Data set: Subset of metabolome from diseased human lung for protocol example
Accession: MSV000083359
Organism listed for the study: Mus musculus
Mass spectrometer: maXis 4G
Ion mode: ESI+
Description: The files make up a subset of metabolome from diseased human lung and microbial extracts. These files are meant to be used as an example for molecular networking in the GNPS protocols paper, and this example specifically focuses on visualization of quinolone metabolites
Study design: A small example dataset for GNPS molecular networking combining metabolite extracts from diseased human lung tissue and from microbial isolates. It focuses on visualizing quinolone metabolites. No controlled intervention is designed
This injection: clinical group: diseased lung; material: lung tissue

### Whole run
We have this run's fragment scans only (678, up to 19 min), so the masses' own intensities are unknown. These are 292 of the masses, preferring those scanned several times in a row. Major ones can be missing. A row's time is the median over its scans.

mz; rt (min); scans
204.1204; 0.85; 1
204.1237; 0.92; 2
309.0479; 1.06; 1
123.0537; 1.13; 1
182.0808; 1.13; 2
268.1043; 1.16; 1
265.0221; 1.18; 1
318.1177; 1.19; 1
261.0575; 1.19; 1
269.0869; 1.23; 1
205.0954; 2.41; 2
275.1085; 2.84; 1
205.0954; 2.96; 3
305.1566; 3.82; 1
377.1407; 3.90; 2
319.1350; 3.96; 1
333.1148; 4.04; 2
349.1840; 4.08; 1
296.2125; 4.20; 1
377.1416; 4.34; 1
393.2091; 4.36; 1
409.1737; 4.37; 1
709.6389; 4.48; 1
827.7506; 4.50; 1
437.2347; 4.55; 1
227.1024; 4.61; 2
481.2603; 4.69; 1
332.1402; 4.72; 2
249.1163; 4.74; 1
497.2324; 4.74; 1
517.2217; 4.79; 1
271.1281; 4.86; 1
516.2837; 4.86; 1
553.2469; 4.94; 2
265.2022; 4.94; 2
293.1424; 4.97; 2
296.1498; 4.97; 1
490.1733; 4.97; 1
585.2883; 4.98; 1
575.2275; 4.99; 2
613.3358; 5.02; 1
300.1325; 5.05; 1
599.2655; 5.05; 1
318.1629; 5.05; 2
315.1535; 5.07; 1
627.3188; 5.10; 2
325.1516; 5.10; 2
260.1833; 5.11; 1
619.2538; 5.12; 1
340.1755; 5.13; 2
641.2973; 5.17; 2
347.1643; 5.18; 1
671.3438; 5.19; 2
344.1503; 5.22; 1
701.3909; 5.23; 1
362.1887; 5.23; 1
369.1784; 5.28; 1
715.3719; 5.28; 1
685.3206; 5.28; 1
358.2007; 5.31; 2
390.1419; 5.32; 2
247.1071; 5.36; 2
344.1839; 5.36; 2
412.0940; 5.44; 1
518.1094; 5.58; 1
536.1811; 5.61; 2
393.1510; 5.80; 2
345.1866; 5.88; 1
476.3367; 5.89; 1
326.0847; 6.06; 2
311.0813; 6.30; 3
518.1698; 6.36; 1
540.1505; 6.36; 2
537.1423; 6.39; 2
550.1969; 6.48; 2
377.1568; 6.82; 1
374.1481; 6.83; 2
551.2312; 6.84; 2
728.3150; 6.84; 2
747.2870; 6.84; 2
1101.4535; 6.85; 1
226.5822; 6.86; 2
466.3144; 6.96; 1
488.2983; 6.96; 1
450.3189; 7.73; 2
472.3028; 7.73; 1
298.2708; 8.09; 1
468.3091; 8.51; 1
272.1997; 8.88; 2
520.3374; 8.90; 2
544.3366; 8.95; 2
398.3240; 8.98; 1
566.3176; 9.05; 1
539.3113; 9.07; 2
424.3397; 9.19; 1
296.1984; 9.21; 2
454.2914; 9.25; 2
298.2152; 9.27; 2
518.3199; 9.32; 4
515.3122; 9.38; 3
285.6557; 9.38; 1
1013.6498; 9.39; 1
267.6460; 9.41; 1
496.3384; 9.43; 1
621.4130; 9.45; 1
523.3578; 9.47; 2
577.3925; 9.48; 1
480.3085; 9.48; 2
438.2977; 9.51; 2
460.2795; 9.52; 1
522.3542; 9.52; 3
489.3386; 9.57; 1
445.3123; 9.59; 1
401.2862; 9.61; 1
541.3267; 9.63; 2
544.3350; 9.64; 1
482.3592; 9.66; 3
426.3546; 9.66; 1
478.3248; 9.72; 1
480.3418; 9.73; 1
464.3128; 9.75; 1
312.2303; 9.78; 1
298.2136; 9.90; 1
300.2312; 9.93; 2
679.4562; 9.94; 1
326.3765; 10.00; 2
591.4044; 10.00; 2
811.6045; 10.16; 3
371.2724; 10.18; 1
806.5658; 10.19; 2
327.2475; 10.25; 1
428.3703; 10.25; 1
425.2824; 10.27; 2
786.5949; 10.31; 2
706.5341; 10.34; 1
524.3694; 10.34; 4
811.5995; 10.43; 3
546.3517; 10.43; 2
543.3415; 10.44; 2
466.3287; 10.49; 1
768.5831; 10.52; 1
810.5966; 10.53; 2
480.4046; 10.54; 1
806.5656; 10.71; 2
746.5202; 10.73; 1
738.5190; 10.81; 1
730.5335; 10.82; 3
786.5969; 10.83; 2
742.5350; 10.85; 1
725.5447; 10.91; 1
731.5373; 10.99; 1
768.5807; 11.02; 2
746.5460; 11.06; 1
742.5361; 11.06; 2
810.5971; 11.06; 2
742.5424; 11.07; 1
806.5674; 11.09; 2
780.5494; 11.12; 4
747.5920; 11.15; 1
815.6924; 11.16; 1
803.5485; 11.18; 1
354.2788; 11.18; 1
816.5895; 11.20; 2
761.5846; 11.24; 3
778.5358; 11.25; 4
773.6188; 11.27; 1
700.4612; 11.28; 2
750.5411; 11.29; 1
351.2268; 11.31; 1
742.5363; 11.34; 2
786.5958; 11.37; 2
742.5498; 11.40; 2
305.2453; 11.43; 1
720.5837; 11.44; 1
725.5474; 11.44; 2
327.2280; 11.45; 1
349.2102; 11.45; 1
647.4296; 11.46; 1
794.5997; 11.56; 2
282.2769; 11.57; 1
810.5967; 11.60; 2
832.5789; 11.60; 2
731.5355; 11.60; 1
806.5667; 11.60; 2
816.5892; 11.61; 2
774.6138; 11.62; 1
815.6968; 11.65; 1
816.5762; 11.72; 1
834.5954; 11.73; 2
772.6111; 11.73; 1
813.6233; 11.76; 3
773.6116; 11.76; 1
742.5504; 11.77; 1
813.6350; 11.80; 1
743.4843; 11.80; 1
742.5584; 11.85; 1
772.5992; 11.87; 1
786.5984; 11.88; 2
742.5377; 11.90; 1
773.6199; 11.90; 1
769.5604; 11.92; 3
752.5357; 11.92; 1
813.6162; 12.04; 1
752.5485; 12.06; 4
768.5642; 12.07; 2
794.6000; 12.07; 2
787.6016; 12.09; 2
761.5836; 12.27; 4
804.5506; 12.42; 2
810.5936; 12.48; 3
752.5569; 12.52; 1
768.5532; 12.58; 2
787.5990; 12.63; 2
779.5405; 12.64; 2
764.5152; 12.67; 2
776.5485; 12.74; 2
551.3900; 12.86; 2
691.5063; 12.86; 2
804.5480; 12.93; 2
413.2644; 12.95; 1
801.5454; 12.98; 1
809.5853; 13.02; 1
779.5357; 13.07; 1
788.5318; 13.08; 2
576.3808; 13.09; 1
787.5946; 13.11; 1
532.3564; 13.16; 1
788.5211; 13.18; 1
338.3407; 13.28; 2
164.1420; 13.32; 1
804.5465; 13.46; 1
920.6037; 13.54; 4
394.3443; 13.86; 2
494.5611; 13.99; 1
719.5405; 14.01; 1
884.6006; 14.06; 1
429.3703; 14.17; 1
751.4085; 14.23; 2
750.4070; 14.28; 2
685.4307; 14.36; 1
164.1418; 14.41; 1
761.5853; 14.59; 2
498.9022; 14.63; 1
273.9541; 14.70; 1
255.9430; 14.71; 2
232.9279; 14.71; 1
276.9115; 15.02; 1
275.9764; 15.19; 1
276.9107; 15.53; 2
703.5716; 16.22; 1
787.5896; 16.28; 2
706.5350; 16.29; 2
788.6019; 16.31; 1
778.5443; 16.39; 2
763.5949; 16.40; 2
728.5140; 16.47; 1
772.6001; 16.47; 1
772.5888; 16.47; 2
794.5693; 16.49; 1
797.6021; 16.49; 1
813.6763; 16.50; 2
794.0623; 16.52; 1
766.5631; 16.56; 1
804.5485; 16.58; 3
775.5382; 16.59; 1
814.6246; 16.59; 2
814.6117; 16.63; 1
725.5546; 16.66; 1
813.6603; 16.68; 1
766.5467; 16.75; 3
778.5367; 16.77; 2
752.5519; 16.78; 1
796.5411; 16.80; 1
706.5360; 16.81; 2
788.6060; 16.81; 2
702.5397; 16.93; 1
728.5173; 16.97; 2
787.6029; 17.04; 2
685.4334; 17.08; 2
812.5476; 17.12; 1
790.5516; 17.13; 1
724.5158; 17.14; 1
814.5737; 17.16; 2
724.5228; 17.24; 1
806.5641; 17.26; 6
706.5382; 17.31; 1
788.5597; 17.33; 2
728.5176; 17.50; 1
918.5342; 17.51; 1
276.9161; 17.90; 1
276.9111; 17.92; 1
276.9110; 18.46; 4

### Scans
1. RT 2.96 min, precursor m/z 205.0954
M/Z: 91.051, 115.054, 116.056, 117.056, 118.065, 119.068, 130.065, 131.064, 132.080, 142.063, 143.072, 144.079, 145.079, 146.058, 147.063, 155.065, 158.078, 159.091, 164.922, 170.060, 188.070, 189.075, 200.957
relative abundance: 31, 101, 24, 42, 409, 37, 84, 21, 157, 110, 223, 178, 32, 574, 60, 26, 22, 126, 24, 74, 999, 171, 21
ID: Neutral formula C11H12N2O2 ([M+H]+); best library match Tryptophan, SMILES NC(Cc1c[nH]c2ccccc12)C(=O)O. Stereochemistry is not determined.

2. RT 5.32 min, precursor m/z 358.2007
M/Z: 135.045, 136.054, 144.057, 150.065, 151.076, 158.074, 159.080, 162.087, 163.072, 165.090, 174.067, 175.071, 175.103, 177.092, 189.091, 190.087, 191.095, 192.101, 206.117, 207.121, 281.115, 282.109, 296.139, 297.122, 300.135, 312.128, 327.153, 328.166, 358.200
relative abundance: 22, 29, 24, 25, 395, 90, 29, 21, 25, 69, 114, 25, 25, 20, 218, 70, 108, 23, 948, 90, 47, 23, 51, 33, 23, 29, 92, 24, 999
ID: Laudanosine, C21H27NO4, [M+H]+, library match (level 2). SMILES COc1ccc(CC2c3cc(OC)c(OC)cc3CCN2C)cc1OC

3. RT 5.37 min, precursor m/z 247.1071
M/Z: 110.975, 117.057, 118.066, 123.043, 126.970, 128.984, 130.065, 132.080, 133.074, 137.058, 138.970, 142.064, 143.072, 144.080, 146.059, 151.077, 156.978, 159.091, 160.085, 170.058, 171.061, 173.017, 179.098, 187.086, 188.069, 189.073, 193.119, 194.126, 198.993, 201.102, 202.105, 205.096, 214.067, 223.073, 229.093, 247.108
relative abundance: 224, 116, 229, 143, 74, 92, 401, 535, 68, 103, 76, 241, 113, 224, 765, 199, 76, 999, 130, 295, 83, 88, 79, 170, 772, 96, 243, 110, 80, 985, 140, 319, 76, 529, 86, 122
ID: Level 3: C13H14N2O3 | [M+H]+ | N-Acetyltryptophan or isomer | CC(=O)NC(Cc1c[nH]c2ccccc12)C(=O)O

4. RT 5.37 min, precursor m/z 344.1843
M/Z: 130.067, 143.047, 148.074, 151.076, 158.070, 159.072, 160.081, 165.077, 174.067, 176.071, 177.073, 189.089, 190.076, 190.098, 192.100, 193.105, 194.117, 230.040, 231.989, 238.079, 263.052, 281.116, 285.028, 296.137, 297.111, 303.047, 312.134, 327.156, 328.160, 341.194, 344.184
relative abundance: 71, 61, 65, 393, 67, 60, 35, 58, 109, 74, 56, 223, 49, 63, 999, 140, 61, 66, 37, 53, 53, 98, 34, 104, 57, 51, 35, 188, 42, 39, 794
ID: Formula C20H25NO4, ion [M+H]+. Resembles Tetrahydropapaverine (COc1cc(CC2NCCc3cc(OC)c(OC)cc32)ccc1OC) but not peak for peak; possibly an isomer.

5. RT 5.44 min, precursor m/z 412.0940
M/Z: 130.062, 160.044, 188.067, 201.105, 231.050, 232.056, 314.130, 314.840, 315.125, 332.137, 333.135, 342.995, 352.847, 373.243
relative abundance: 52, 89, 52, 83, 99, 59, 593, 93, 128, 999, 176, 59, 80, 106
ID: Precursor loses SO3 to 332.137. [M+H]+ of C17H18FN3O6S, probably sulfociprofloxacin, O=C(O)c1cn(C2CC2)c2cc(N3CCN(S(=O)(=O)O)CC3)c(F)cc2c1=O.
Possible structures for C17H18FN3O6S [M+H]+ (probability):
0.72 sulfociprofloxacin, O=C(O)c1cn(C2CC2)c2cc(N3CCN(S(=O)(=O)O)CC3)c(F)cc2c1=O
0.28 not listed

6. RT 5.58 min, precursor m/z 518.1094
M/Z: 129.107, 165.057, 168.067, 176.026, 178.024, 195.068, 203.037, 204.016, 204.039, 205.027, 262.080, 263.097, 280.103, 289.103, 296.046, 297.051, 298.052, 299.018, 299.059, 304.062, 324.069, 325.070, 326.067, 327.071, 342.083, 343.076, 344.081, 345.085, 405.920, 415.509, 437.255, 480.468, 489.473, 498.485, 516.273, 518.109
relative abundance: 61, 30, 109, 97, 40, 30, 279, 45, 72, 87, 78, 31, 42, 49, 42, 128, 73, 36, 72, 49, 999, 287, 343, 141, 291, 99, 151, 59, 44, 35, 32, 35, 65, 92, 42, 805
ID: Tentatively 1-hydroxymidazolam beta-glucuronide, O=C(O)C1OC(OCc2ncc3n2-c2ccc(Cl)cc2C(c2ccccc2F)=NC3)C(O)C(O)C1O or a related isomer (C24H21ClFN3O7, [M+H]+).

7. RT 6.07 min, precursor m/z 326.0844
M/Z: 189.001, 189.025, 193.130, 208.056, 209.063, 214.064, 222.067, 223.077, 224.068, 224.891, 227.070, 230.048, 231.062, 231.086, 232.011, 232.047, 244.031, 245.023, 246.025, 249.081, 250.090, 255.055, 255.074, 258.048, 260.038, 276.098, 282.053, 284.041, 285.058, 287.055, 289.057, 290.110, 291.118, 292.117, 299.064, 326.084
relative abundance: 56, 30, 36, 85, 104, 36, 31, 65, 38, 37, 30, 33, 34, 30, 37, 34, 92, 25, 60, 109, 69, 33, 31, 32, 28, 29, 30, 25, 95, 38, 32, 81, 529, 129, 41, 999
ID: Tentative: Midazolam (C18H13ClFN3, [M+H]+), Cc1ncc2n1-c1ccc(Cl)cc1C(c1ccccc1F)=NC2, or a close isomer.

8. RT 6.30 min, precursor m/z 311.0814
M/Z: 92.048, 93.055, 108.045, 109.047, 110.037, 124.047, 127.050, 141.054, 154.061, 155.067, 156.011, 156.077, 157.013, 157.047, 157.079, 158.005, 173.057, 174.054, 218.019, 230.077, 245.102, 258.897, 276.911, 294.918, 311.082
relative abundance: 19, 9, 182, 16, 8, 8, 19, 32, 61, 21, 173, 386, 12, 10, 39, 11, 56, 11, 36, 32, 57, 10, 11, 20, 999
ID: Sulfadimethoxine, COc1cc(NS(=O)(=O)c2ccc(N)cc2)nc(OC)n1 or a close isomer (C12H14N4O4S, [M+H]+). Class: Benzene and substituted derivatives.
Possible structures for C12H14N4O4S [M+H]+ (probability):
0.39 Sulfadimethoxine, COc1cc(NS(=O)(=O)c2ccc(N)cc2)nc(OC)n1
0.09 sulphamoprine, COc1cc(OC)nc(NS(=O)(=O)c2ccc(N)cc2)n1
0.05 Sulfadoxine, COc1ncnc(NS(=O)(=O)c2ccc(N)cc2)c1OC
0.47 not listed

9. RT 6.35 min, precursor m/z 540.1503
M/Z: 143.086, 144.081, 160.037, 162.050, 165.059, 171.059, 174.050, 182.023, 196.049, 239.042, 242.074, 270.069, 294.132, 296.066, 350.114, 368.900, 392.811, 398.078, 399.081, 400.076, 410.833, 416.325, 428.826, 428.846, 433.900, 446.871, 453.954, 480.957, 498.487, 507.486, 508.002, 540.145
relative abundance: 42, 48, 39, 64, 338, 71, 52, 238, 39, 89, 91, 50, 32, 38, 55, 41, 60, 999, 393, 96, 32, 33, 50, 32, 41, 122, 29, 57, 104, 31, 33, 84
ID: [M+Na]+ of C23H27N5O7S; probably piperacillin, CCN1CCN(C(=O)NC(C(=O)NC2C(=O)N3C2SC(C)(C)C3C(=O)O)c2ccccc2)C(=O)C1=O or a near isomer.

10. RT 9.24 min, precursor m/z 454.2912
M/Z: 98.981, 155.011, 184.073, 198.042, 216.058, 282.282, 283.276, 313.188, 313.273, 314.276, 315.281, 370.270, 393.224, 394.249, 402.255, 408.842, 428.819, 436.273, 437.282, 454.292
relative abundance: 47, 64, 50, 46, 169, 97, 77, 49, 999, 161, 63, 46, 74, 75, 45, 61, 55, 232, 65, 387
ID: Lipid: LPE 16:0 (C21H44NO7P, [M+H]+). Branching and the place of the chain on the backbone are not determined.

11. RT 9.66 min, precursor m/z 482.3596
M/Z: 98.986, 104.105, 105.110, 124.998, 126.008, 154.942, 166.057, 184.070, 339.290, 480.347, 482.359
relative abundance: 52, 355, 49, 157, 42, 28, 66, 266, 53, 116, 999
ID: Probably LPC O-16:0, C24H52NO6P, as [M+H]+.

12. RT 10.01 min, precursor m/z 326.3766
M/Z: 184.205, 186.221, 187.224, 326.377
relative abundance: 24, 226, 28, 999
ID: Didecyl-dimethylammonium, CCCCCCCCCC[N+](C)(C)CCCCCCCCCC or a close isomer (C22H48N, [M]+). Class: Organonitrogen compounds.

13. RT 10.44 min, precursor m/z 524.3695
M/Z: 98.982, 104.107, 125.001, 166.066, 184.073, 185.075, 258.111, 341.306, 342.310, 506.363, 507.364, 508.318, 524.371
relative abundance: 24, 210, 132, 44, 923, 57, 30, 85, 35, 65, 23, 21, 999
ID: [M+H]+ of LPC 18:0, C26H54NO7P (rule-based lipid annotation). Branching and the place of the chain on the backbone are not determined.

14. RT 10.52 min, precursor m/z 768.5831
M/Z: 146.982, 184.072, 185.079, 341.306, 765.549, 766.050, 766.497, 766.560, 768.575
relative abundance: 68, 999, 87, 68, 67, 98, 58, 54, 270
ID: Probably PC O-36:4, C44H82NO7P, as [M+H]+.

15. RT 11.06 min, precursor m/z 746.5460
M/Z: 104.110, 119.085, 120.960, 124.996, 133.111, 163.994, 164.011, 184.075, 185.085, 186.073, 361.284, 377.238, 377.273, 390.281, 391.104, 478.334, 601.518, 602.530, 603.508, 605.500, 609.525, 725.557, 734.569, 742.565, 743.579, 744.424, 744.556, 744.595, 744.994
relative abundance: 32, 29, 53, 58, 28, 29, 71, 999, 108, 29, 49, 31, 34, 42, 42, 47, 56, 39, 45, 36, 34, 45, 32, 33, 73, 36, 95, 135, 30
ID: A weak lead: PC O-36:6, C44H78NO7P, [M+H-H2O]+.

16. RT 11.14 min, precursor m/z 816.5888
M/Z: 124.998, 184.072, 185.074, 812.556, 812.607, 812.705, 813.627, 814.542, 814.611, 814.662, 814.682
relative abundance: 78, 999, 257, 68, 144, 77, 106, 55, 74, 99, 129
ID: Level 3: PC O-40:8 | C48H82NO7P | [M+H]+. Sum composition; the individual chains are not resolved.

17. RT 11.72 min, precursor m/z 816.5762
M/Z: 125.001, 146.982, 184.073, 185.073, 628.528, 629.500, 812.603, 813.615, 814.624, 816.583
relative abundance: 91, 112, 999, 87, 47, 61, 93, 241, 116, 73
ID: A weak lead: PC 36:3;O2, C44H82NO10P, [M+H]+.

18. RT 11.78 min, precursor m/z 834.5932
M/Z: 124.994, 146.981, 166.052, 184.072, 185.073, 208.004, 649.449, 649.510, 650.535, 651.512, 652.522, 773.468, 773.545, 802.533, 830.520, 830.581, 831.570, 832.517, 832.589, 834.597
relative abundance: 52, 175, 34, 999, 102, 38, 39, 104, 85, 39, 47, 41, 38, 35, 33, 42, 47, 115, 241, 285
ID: Lipid PC 40:6 (C48H84NO8P, [M+H]+); chains and positions are not fixed.

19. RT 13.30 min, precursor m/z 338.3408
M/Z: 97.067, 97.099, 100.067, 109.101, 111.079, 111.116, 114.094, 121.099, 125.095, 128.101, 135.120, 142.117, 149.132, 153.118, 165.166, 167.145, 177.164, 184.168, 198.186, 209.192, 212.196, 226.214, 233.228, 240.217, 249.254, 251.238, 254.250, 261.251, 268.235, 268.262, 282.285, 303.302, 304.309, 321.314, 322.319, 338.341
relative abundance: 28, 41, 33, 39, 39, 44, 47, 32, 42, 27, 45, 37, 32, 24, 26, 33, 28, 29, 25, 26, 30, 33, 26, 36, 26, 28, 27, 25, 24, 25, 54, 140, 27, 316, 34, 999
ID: Precursor loses NH3 to 321.314, H2O + NH3 to 303.302. Probably FA 22:1 amide, C22H43NO, as [M+H]+.

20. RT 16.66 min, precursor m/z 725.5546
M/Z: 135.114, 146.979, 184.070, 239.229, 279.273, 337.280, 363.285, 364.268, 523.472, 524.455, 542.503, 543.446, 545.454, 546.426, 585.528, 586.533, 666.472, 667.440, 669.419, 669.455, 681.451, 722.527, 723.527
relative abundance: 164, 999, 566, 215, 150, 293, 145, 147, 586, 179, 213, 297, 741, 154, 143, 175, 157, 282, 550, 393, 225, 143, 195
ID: A weak lead: SM 34:1;O2, C39H79N2O6P, [M+Na]+.

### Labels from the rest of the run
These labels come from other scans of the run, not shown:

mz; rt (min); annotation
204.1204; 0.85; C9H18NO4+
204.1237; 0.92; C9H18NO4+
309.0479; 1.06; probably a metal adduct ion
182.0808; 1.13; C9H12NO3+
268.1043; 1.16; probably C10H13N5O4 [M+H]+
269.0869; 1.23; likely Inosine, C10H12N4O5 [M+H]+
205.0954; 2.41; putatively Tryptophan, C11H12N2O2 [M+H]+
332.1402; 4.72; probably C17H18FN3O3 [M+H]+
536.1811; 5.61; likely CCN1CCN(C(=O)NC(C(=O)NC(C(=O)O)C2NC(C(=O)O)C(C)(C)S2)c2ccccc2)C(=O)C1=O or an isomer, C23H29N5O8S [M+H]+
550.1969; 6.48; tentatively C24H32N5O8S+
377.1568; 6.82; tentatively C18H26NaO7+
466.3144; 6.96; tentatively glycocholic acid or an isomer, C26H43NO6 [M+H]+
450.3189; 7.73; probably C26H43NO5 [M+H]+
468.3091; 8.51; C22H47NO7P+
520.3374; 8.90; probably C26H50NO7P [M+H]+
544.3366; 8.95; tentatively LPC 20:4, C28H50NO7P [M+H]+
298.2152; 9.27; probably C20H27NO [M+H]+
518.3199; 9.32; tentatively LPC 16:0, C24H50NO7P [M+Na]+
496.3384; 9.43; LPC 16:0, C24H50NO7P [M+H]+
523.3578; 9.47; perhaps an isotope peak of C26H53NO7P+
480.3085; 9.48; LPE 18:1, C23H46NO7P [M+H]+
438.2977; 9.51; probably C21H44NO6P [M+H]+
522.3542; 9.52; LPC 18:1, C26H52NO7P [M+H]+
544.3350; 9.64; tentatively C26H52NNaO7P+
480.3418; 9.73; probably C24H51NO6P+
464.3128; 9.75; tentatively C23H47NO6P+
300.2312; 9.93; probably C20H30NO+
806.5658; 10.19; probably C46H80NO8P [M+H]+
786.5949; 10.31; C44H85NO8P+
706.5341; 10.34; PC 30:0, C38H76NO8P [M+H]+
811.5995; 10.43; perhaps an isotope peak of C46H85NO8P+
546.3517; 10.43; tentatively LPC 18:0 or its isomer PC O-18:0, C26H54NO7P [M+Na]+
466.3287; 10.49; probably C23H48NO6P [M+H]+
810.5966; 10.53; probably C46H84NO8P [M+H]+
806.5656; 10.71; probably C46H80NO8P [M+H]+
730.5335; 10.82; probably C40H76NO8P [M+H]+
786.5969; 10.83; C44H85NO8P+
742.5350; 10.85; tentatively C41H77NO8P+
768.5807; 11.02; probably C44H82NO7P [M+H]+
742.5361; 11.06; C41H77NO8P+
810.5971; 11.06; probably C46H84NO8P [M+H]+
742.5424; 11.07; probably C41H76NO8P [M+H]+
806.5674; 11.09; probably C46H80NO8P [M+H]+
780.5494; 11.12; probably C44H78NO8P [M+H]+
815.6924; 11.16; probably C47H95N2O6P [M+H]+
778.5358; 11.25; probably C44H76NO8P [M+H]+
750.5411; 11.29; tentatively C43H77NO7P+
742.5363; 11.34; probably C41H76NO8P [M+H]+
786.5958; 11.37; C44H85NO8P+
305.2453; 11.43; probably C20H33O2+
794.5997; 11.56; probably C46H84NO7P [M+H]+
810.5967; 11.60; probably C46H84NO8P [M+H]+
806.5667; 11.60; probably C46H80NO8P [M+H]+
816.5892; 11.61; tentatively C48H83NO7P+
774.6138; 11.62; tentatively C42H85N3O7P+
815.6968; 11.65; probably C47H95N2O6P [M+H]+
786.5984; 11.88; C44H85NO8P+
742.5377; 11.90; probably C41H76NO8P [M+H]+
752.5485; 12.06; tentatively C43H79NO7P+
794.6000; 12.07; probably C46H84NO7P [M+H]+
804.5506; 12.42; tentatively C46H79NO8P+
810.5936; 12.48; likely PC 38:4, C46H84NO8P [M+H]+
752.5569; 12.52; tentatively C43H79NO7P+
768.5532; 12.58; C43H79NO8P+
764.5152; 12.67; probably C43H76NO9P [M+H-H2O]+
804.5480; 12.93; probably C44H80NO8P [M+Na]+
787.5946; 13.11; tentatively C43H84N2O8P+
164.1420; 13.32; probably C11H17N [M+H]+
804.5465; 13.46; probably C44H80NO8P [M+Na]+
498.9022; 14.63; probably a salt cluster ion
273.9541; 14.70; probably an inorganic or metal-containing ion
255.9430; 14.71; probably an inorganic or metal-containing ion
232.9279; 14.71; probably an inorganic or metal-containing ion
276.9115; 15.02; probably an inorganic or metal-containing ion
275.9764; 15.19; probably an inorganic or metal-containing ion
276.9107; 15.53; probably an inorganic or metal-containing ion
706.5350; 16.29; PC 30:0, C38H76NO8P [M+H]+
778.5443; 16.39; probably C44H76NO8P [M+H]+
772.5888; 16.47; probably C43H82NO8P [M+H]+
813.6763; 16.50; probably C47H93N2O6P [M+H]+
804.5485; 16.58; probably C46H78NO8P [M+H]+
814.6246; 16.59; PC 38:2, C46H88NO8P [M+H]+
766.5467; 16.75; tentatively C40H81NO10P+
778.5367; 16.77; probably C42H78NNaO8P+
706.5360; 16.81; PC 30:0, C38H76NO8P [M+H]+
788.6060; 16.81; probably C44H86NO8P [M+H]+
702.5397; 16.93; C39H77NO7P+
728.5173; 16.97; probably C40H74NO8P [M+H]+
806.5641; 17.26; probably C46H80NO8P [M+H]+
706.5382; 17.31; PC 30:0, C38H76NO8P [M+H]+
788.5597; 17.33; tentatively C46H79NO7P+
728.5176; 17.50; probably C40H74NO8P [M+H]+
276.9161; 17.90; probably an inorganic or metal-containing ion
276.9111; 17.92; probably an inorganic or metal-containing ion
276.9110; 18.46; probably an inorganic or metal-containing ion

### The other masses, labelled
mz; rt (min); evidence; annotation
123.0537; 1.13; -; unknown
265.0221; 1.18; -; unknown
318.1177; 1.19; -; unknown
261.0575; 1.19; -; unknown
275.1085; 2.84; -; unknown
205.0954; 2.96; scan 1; putatively Tryptophan, C11H12N2O2 [M+H]+
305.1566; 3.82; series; likely a PEG-type polymer or detergent, in a series 44.026 Da apart in neutral mass
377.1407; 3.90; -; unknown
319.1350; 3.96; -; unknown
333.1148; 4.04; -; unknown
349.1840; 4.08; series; likely a PEG-type polymer or detergent, in a series 44.026 Da apart in neutral mass
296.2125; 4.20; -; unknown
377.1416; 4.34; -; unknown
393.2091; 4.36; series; likely a PEG-type polymer or detergent, in a series 44.026 Da apart in neutral mass
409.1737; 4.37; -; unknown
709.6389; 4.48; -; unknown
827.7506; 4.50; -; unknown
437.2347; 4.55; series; likely a PEG-type polymer or detergent, in a series 44.026 Da apart in neutral mass
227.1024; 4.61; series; likely a PEG-type polymer or detergent, in a series 44.026 Da apart in neutral mass
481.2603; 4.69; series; likely a PEG-type polymer or detergent, in a series 44.026 Da apart in neutral mass
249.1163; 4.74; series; likely a PEG-type polymer or detergent, in a series 44.026 Da apart in neutral mass
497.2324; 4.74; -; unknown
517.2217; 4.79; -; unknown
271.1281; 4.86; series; likely a PEG-type polymer or detergent, in a series 44.026 Da apart in neutral mass
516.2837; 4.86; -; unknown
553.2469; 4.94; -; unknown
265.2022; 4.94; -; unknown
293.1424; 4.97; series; likely a PEG-type polymer or detergent, in a series 44.026 Da apart in neutral mass
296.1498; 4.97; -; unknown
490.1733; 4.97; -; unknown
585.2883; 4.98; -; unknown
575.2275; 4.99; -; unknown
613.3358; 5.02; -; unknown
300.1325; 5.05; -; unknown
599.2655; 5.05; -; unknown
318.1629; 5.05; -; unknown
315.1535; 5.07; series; likely a PEG-type polymer or detergent, in a series 44.026 Da apart in neutral mass
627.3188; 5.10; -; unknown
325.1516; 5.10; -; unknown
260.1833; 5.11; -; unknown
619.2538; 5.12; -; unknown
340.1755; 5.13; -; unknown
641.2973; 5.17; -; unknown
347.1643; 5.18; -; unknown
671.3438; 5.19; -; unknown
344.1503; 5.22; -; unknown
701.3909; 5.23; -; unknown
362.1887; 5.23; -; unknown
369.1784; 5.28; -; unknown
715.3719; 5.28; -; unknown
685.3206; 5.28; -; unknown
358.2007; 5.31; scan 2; putatively Laudanosine, C21H27NO4 [M+H]+
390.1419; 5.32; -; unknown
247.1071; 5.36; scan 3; tentatively N-Acetyltryptophan or an isomer, C13H14N2O3 [M+H]+
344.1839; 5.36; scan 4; tentatively Tetrahydropapaverine or an isomer, C20H25NO4 [M+H]+
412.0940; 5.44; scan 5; likely sulfociprofloxacin, C17H18FN3O6S [M+H]+
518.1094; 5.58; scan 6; tentatively 1-hydroxymidazolam beta-glucuronide or an isomer, C24H21ClFN3O7 [M+H]+
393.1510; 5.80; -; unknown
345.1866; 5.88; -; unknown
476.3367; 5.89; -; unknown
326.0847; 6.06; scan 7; tentatively Midazolam or an isomer, C18H13ClFN3 [M+H]+
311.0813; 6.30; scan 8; Sulfadimethoxine or an isomer, C12H14N4O4S [M+H]+, often an added standard
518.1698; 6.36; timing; probably [M+H]+ of the molecule that gives 540.1505 (likely piperacillin or an isomer)
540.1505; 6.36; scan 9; likely piperacillin or an isomer, C23H27N5O7S [M+Na]+
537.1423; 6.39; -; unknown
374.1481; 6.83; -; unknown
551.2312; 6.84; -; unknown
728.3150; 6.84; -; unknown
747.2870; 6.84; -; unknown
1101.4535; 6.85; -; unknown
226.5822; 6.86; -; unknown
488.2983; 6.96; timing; probably [M+Na]+ of the molecule that gives 466.3144 (tentatively glycocholic acid or an isomer)
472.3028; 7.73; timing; probably [M+Na]+ of the molecule that gives 450.3189 (C26H43NO5)
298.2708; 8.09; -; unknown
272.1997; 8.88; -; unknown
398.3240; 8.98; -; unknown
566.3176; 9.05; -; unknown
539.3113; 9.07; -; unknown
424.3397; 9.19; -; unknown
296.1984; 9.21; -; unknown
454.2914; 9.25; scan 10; LPE 16:0, C21H44NO7P [M+H]+
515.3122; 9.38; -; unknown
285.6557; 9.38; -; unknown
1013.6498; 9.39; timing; probably [2M+Na]+ of the molecule that gives 496.3384 (LPC 16:0)
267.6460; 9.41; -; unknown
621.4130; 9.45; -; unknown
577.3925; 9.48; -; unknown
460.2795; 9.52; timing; probably [M+Na]+ of the molecule that gives 438.2977 (C21H44NO6P)
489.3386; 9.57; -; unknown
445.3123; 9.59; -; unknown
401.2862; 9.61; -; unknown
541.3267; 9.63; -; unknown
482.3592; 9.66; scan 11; likely LPC O-16:0, C24H52NO6P [M+H]+
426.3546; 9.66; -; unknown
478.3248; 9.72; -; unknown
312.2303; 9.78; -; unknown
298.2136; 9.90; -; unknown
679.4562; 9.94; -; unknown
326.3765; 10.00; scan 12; Didecyl-dimethylammonium or an isomer, C22H48N [M]+, usually a lab contaminant
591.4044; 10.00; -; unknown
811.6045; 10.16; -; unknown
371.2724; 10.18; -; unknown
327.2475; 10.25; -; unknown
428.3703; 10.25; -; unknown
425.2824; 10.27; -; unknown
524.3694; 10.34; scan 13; LPC 18:0, C26H54NO7P [M+H]+
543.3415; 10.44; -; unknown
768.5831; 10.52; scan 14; likely PC O-36:4, C44H82NO7P [M+H]+
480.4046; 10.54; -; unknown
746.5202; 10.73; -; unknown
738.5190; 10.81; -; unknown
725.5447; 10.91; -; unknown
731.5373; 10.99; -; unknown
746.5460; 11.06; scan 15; tentatively PC O-36:6, C44H78NO7P [M+H-H2O]+
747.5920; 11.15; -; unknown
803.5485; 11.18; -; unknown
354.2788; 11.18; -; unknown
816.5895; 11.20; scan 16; PC O-40:8, C48H82NO7P [M+H]+
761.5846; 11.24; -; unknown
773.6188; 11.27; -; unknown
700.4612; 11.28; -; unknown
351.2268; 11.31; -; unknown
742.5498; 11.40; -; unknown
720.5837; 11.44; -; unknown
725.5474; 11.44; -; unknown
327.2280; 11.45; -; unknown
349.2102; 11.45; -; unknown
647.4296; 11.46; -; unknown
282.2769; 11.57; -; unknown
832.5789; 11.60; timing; probably [M+Na]+ of the molecule that gives 810.5967 (C46H84NO8P)
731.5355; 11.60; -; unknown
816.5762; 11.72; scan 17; tentatively PC 36:3;O2, C44H82NO10P [M+H]+
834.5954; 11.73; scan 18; PC 40:6, C48H84NO8P [M+H]+
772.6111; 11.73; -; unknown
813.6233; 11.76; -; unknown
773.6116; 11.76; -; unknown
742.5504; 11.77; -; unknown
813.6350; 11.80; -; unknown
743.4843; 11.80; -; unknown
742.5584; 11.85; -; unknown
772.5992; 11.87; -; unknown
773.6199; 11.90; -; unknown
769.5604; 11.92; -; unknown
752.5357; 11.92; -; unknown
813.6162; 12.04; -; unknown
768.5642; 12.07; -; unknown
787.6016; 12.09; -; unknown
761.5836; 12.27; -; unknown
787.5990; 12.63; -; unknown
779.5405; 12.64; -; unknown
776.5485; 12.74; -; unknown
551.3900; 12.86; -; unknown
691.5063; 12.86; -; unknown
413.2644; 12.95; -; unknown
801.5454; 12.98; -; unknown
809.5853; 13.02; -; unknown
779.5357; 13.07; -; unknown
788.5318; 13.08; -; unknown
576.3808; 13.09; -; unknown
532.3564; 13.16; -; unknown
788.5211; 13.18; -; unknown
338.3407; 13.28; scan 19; likely FA 22:1 amide, C22H43NO [M+H]+, usually a lab contaminant
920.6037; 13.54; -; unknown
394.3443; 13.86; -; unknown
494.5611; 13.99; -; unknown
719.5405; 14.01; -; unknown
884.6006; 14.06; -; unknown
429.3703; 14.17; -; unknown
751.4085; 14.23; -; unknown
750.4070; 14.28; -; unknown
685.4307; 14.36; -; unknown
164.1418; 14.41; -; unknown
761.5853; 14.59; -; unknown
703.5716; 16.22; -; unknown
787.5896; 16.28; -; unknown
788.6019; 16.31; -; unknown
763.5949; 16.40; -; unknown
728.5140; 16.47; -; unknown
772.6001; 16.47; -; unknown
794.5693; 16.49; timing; probably [M+Na]+ of the molecule that gives 772.5888 (C43H82NO8P)
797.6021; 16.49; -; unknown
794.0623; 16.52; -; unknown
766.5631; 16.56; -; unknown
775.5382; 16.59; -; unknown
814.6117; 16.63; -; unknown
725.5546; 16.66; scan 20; tentatively SM 34:1;O2, C39H79N2O6P [M+Na]+
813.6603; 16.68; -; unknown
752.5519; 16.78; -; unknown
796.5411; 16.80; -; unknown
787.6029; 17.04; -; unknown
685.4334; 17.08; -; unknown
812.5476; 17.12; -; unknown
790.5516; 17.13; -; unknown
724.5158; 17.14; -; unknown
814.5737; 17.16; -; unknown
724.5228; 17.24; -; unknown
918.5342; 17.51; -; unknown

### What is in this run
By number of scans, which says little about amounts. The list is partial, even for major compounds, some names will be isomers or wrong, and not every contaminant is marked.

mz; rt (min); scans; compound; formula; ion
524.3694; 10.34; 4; LPC 18:0; C26H54NO7P; [M+H]+
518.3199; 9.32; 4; tentatively LPC 16:0; C24H50NO7P; [M+Na]+
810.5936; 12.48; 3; likely PC 38:4; C46H84NO8P; [M+H]+
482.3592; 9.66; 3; likely LPC O-16:0; C24H52NO6P; [M+H]+
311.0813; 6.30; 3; Sulfadimethoxine or an isomer, often an added standard; C12H14N4O4S; [M+H]+
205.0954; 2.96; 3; putatively Tryptophan; C11H12N2O2; [M+H]+
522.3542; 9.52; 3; LPC 18:1; C26H52NO7P; [M+H]+
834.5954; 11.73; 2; PC 40:6; C48H84NO8P; [M+H]+
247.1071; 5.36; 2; tentatively N-Acetyltryptophan or an isomer; C13H14N2O3; [M+H]+
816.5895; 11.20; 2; PC O-40:8; C48H82NO7P; [M+H]+
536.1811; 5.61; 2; likely CCN1CCN(C(=O)NC(C(=O)NC(C(=O)O)C2NC(C(=O)O)C(C)(C)S2)c2ccccc2)C(=O)C1=O or an isomer; C23H29N5O8S; [M+H]+
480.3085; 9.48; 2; LPE 18:1; C23H46NO7P; [M+H]+
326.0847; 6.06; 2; tentatively Midazolam or an isomer; C18H13ClFN3; [M+H]+
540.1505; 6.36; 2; likely piperacillin or an isomer; C23H27N5O7S; [M+Na]+
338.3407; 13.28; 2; likely FA 22:1 amide, usually a lab contaminant; C22H43NO; [M+H]+
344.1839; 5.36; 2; tentatively Tetrahydropapaverine or an isomer; C20H25NO4; [M+H]+
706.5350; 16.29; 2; PC 30:0; C38H76NO8P; [M+H]+
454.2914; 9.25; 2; LPE 16:0; C21H44NO7P; [M+H]+
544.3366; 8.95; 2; tentatively LPC 20:4; C28H50NO7P; [M+H]+
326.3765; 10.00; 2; Didecyl-dimethylammonium or an isomer, usually a lab contaminant; C22H48N; [M]+
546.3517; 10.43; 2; tentatively LPC 18:0 or its isomer PC O-18:0; C26H54NO7P; [M+Na]+
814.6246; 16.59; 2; PC 38:2; C46H88NO8P; [M+H]+
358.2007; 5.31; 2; putatively Laudanosine; C21H27NO4; [M+H]+
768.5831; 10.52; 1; likely PC O-36:4; C44H82NO7P; [M+H]+
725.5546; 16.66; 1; tentatively SM 34:1;O2; C39H79N2O6P; [M+Na]+
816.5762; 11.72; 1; tentatively PC 36:3;O2; C44H82NO10P; [M+H]+
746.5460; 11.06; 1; tentatively PC O-36:6; C44H78NO7P; [M+H-H2O]+
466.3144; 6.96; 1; tentatively glycocholic acid or an isomer; C26H43NO6; [M+H]+
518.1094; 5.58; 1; tentatively 1-hydroxymidazolam beta-glucuronide or an isomer; C24H21ClFN3O7; [M+H]+
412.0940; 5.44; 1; likely sulfociprofloxacin; C17H18FN3O6S; [M+H]+
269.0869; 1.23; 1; likely Inosine; C10H12N4O5; [M+H]+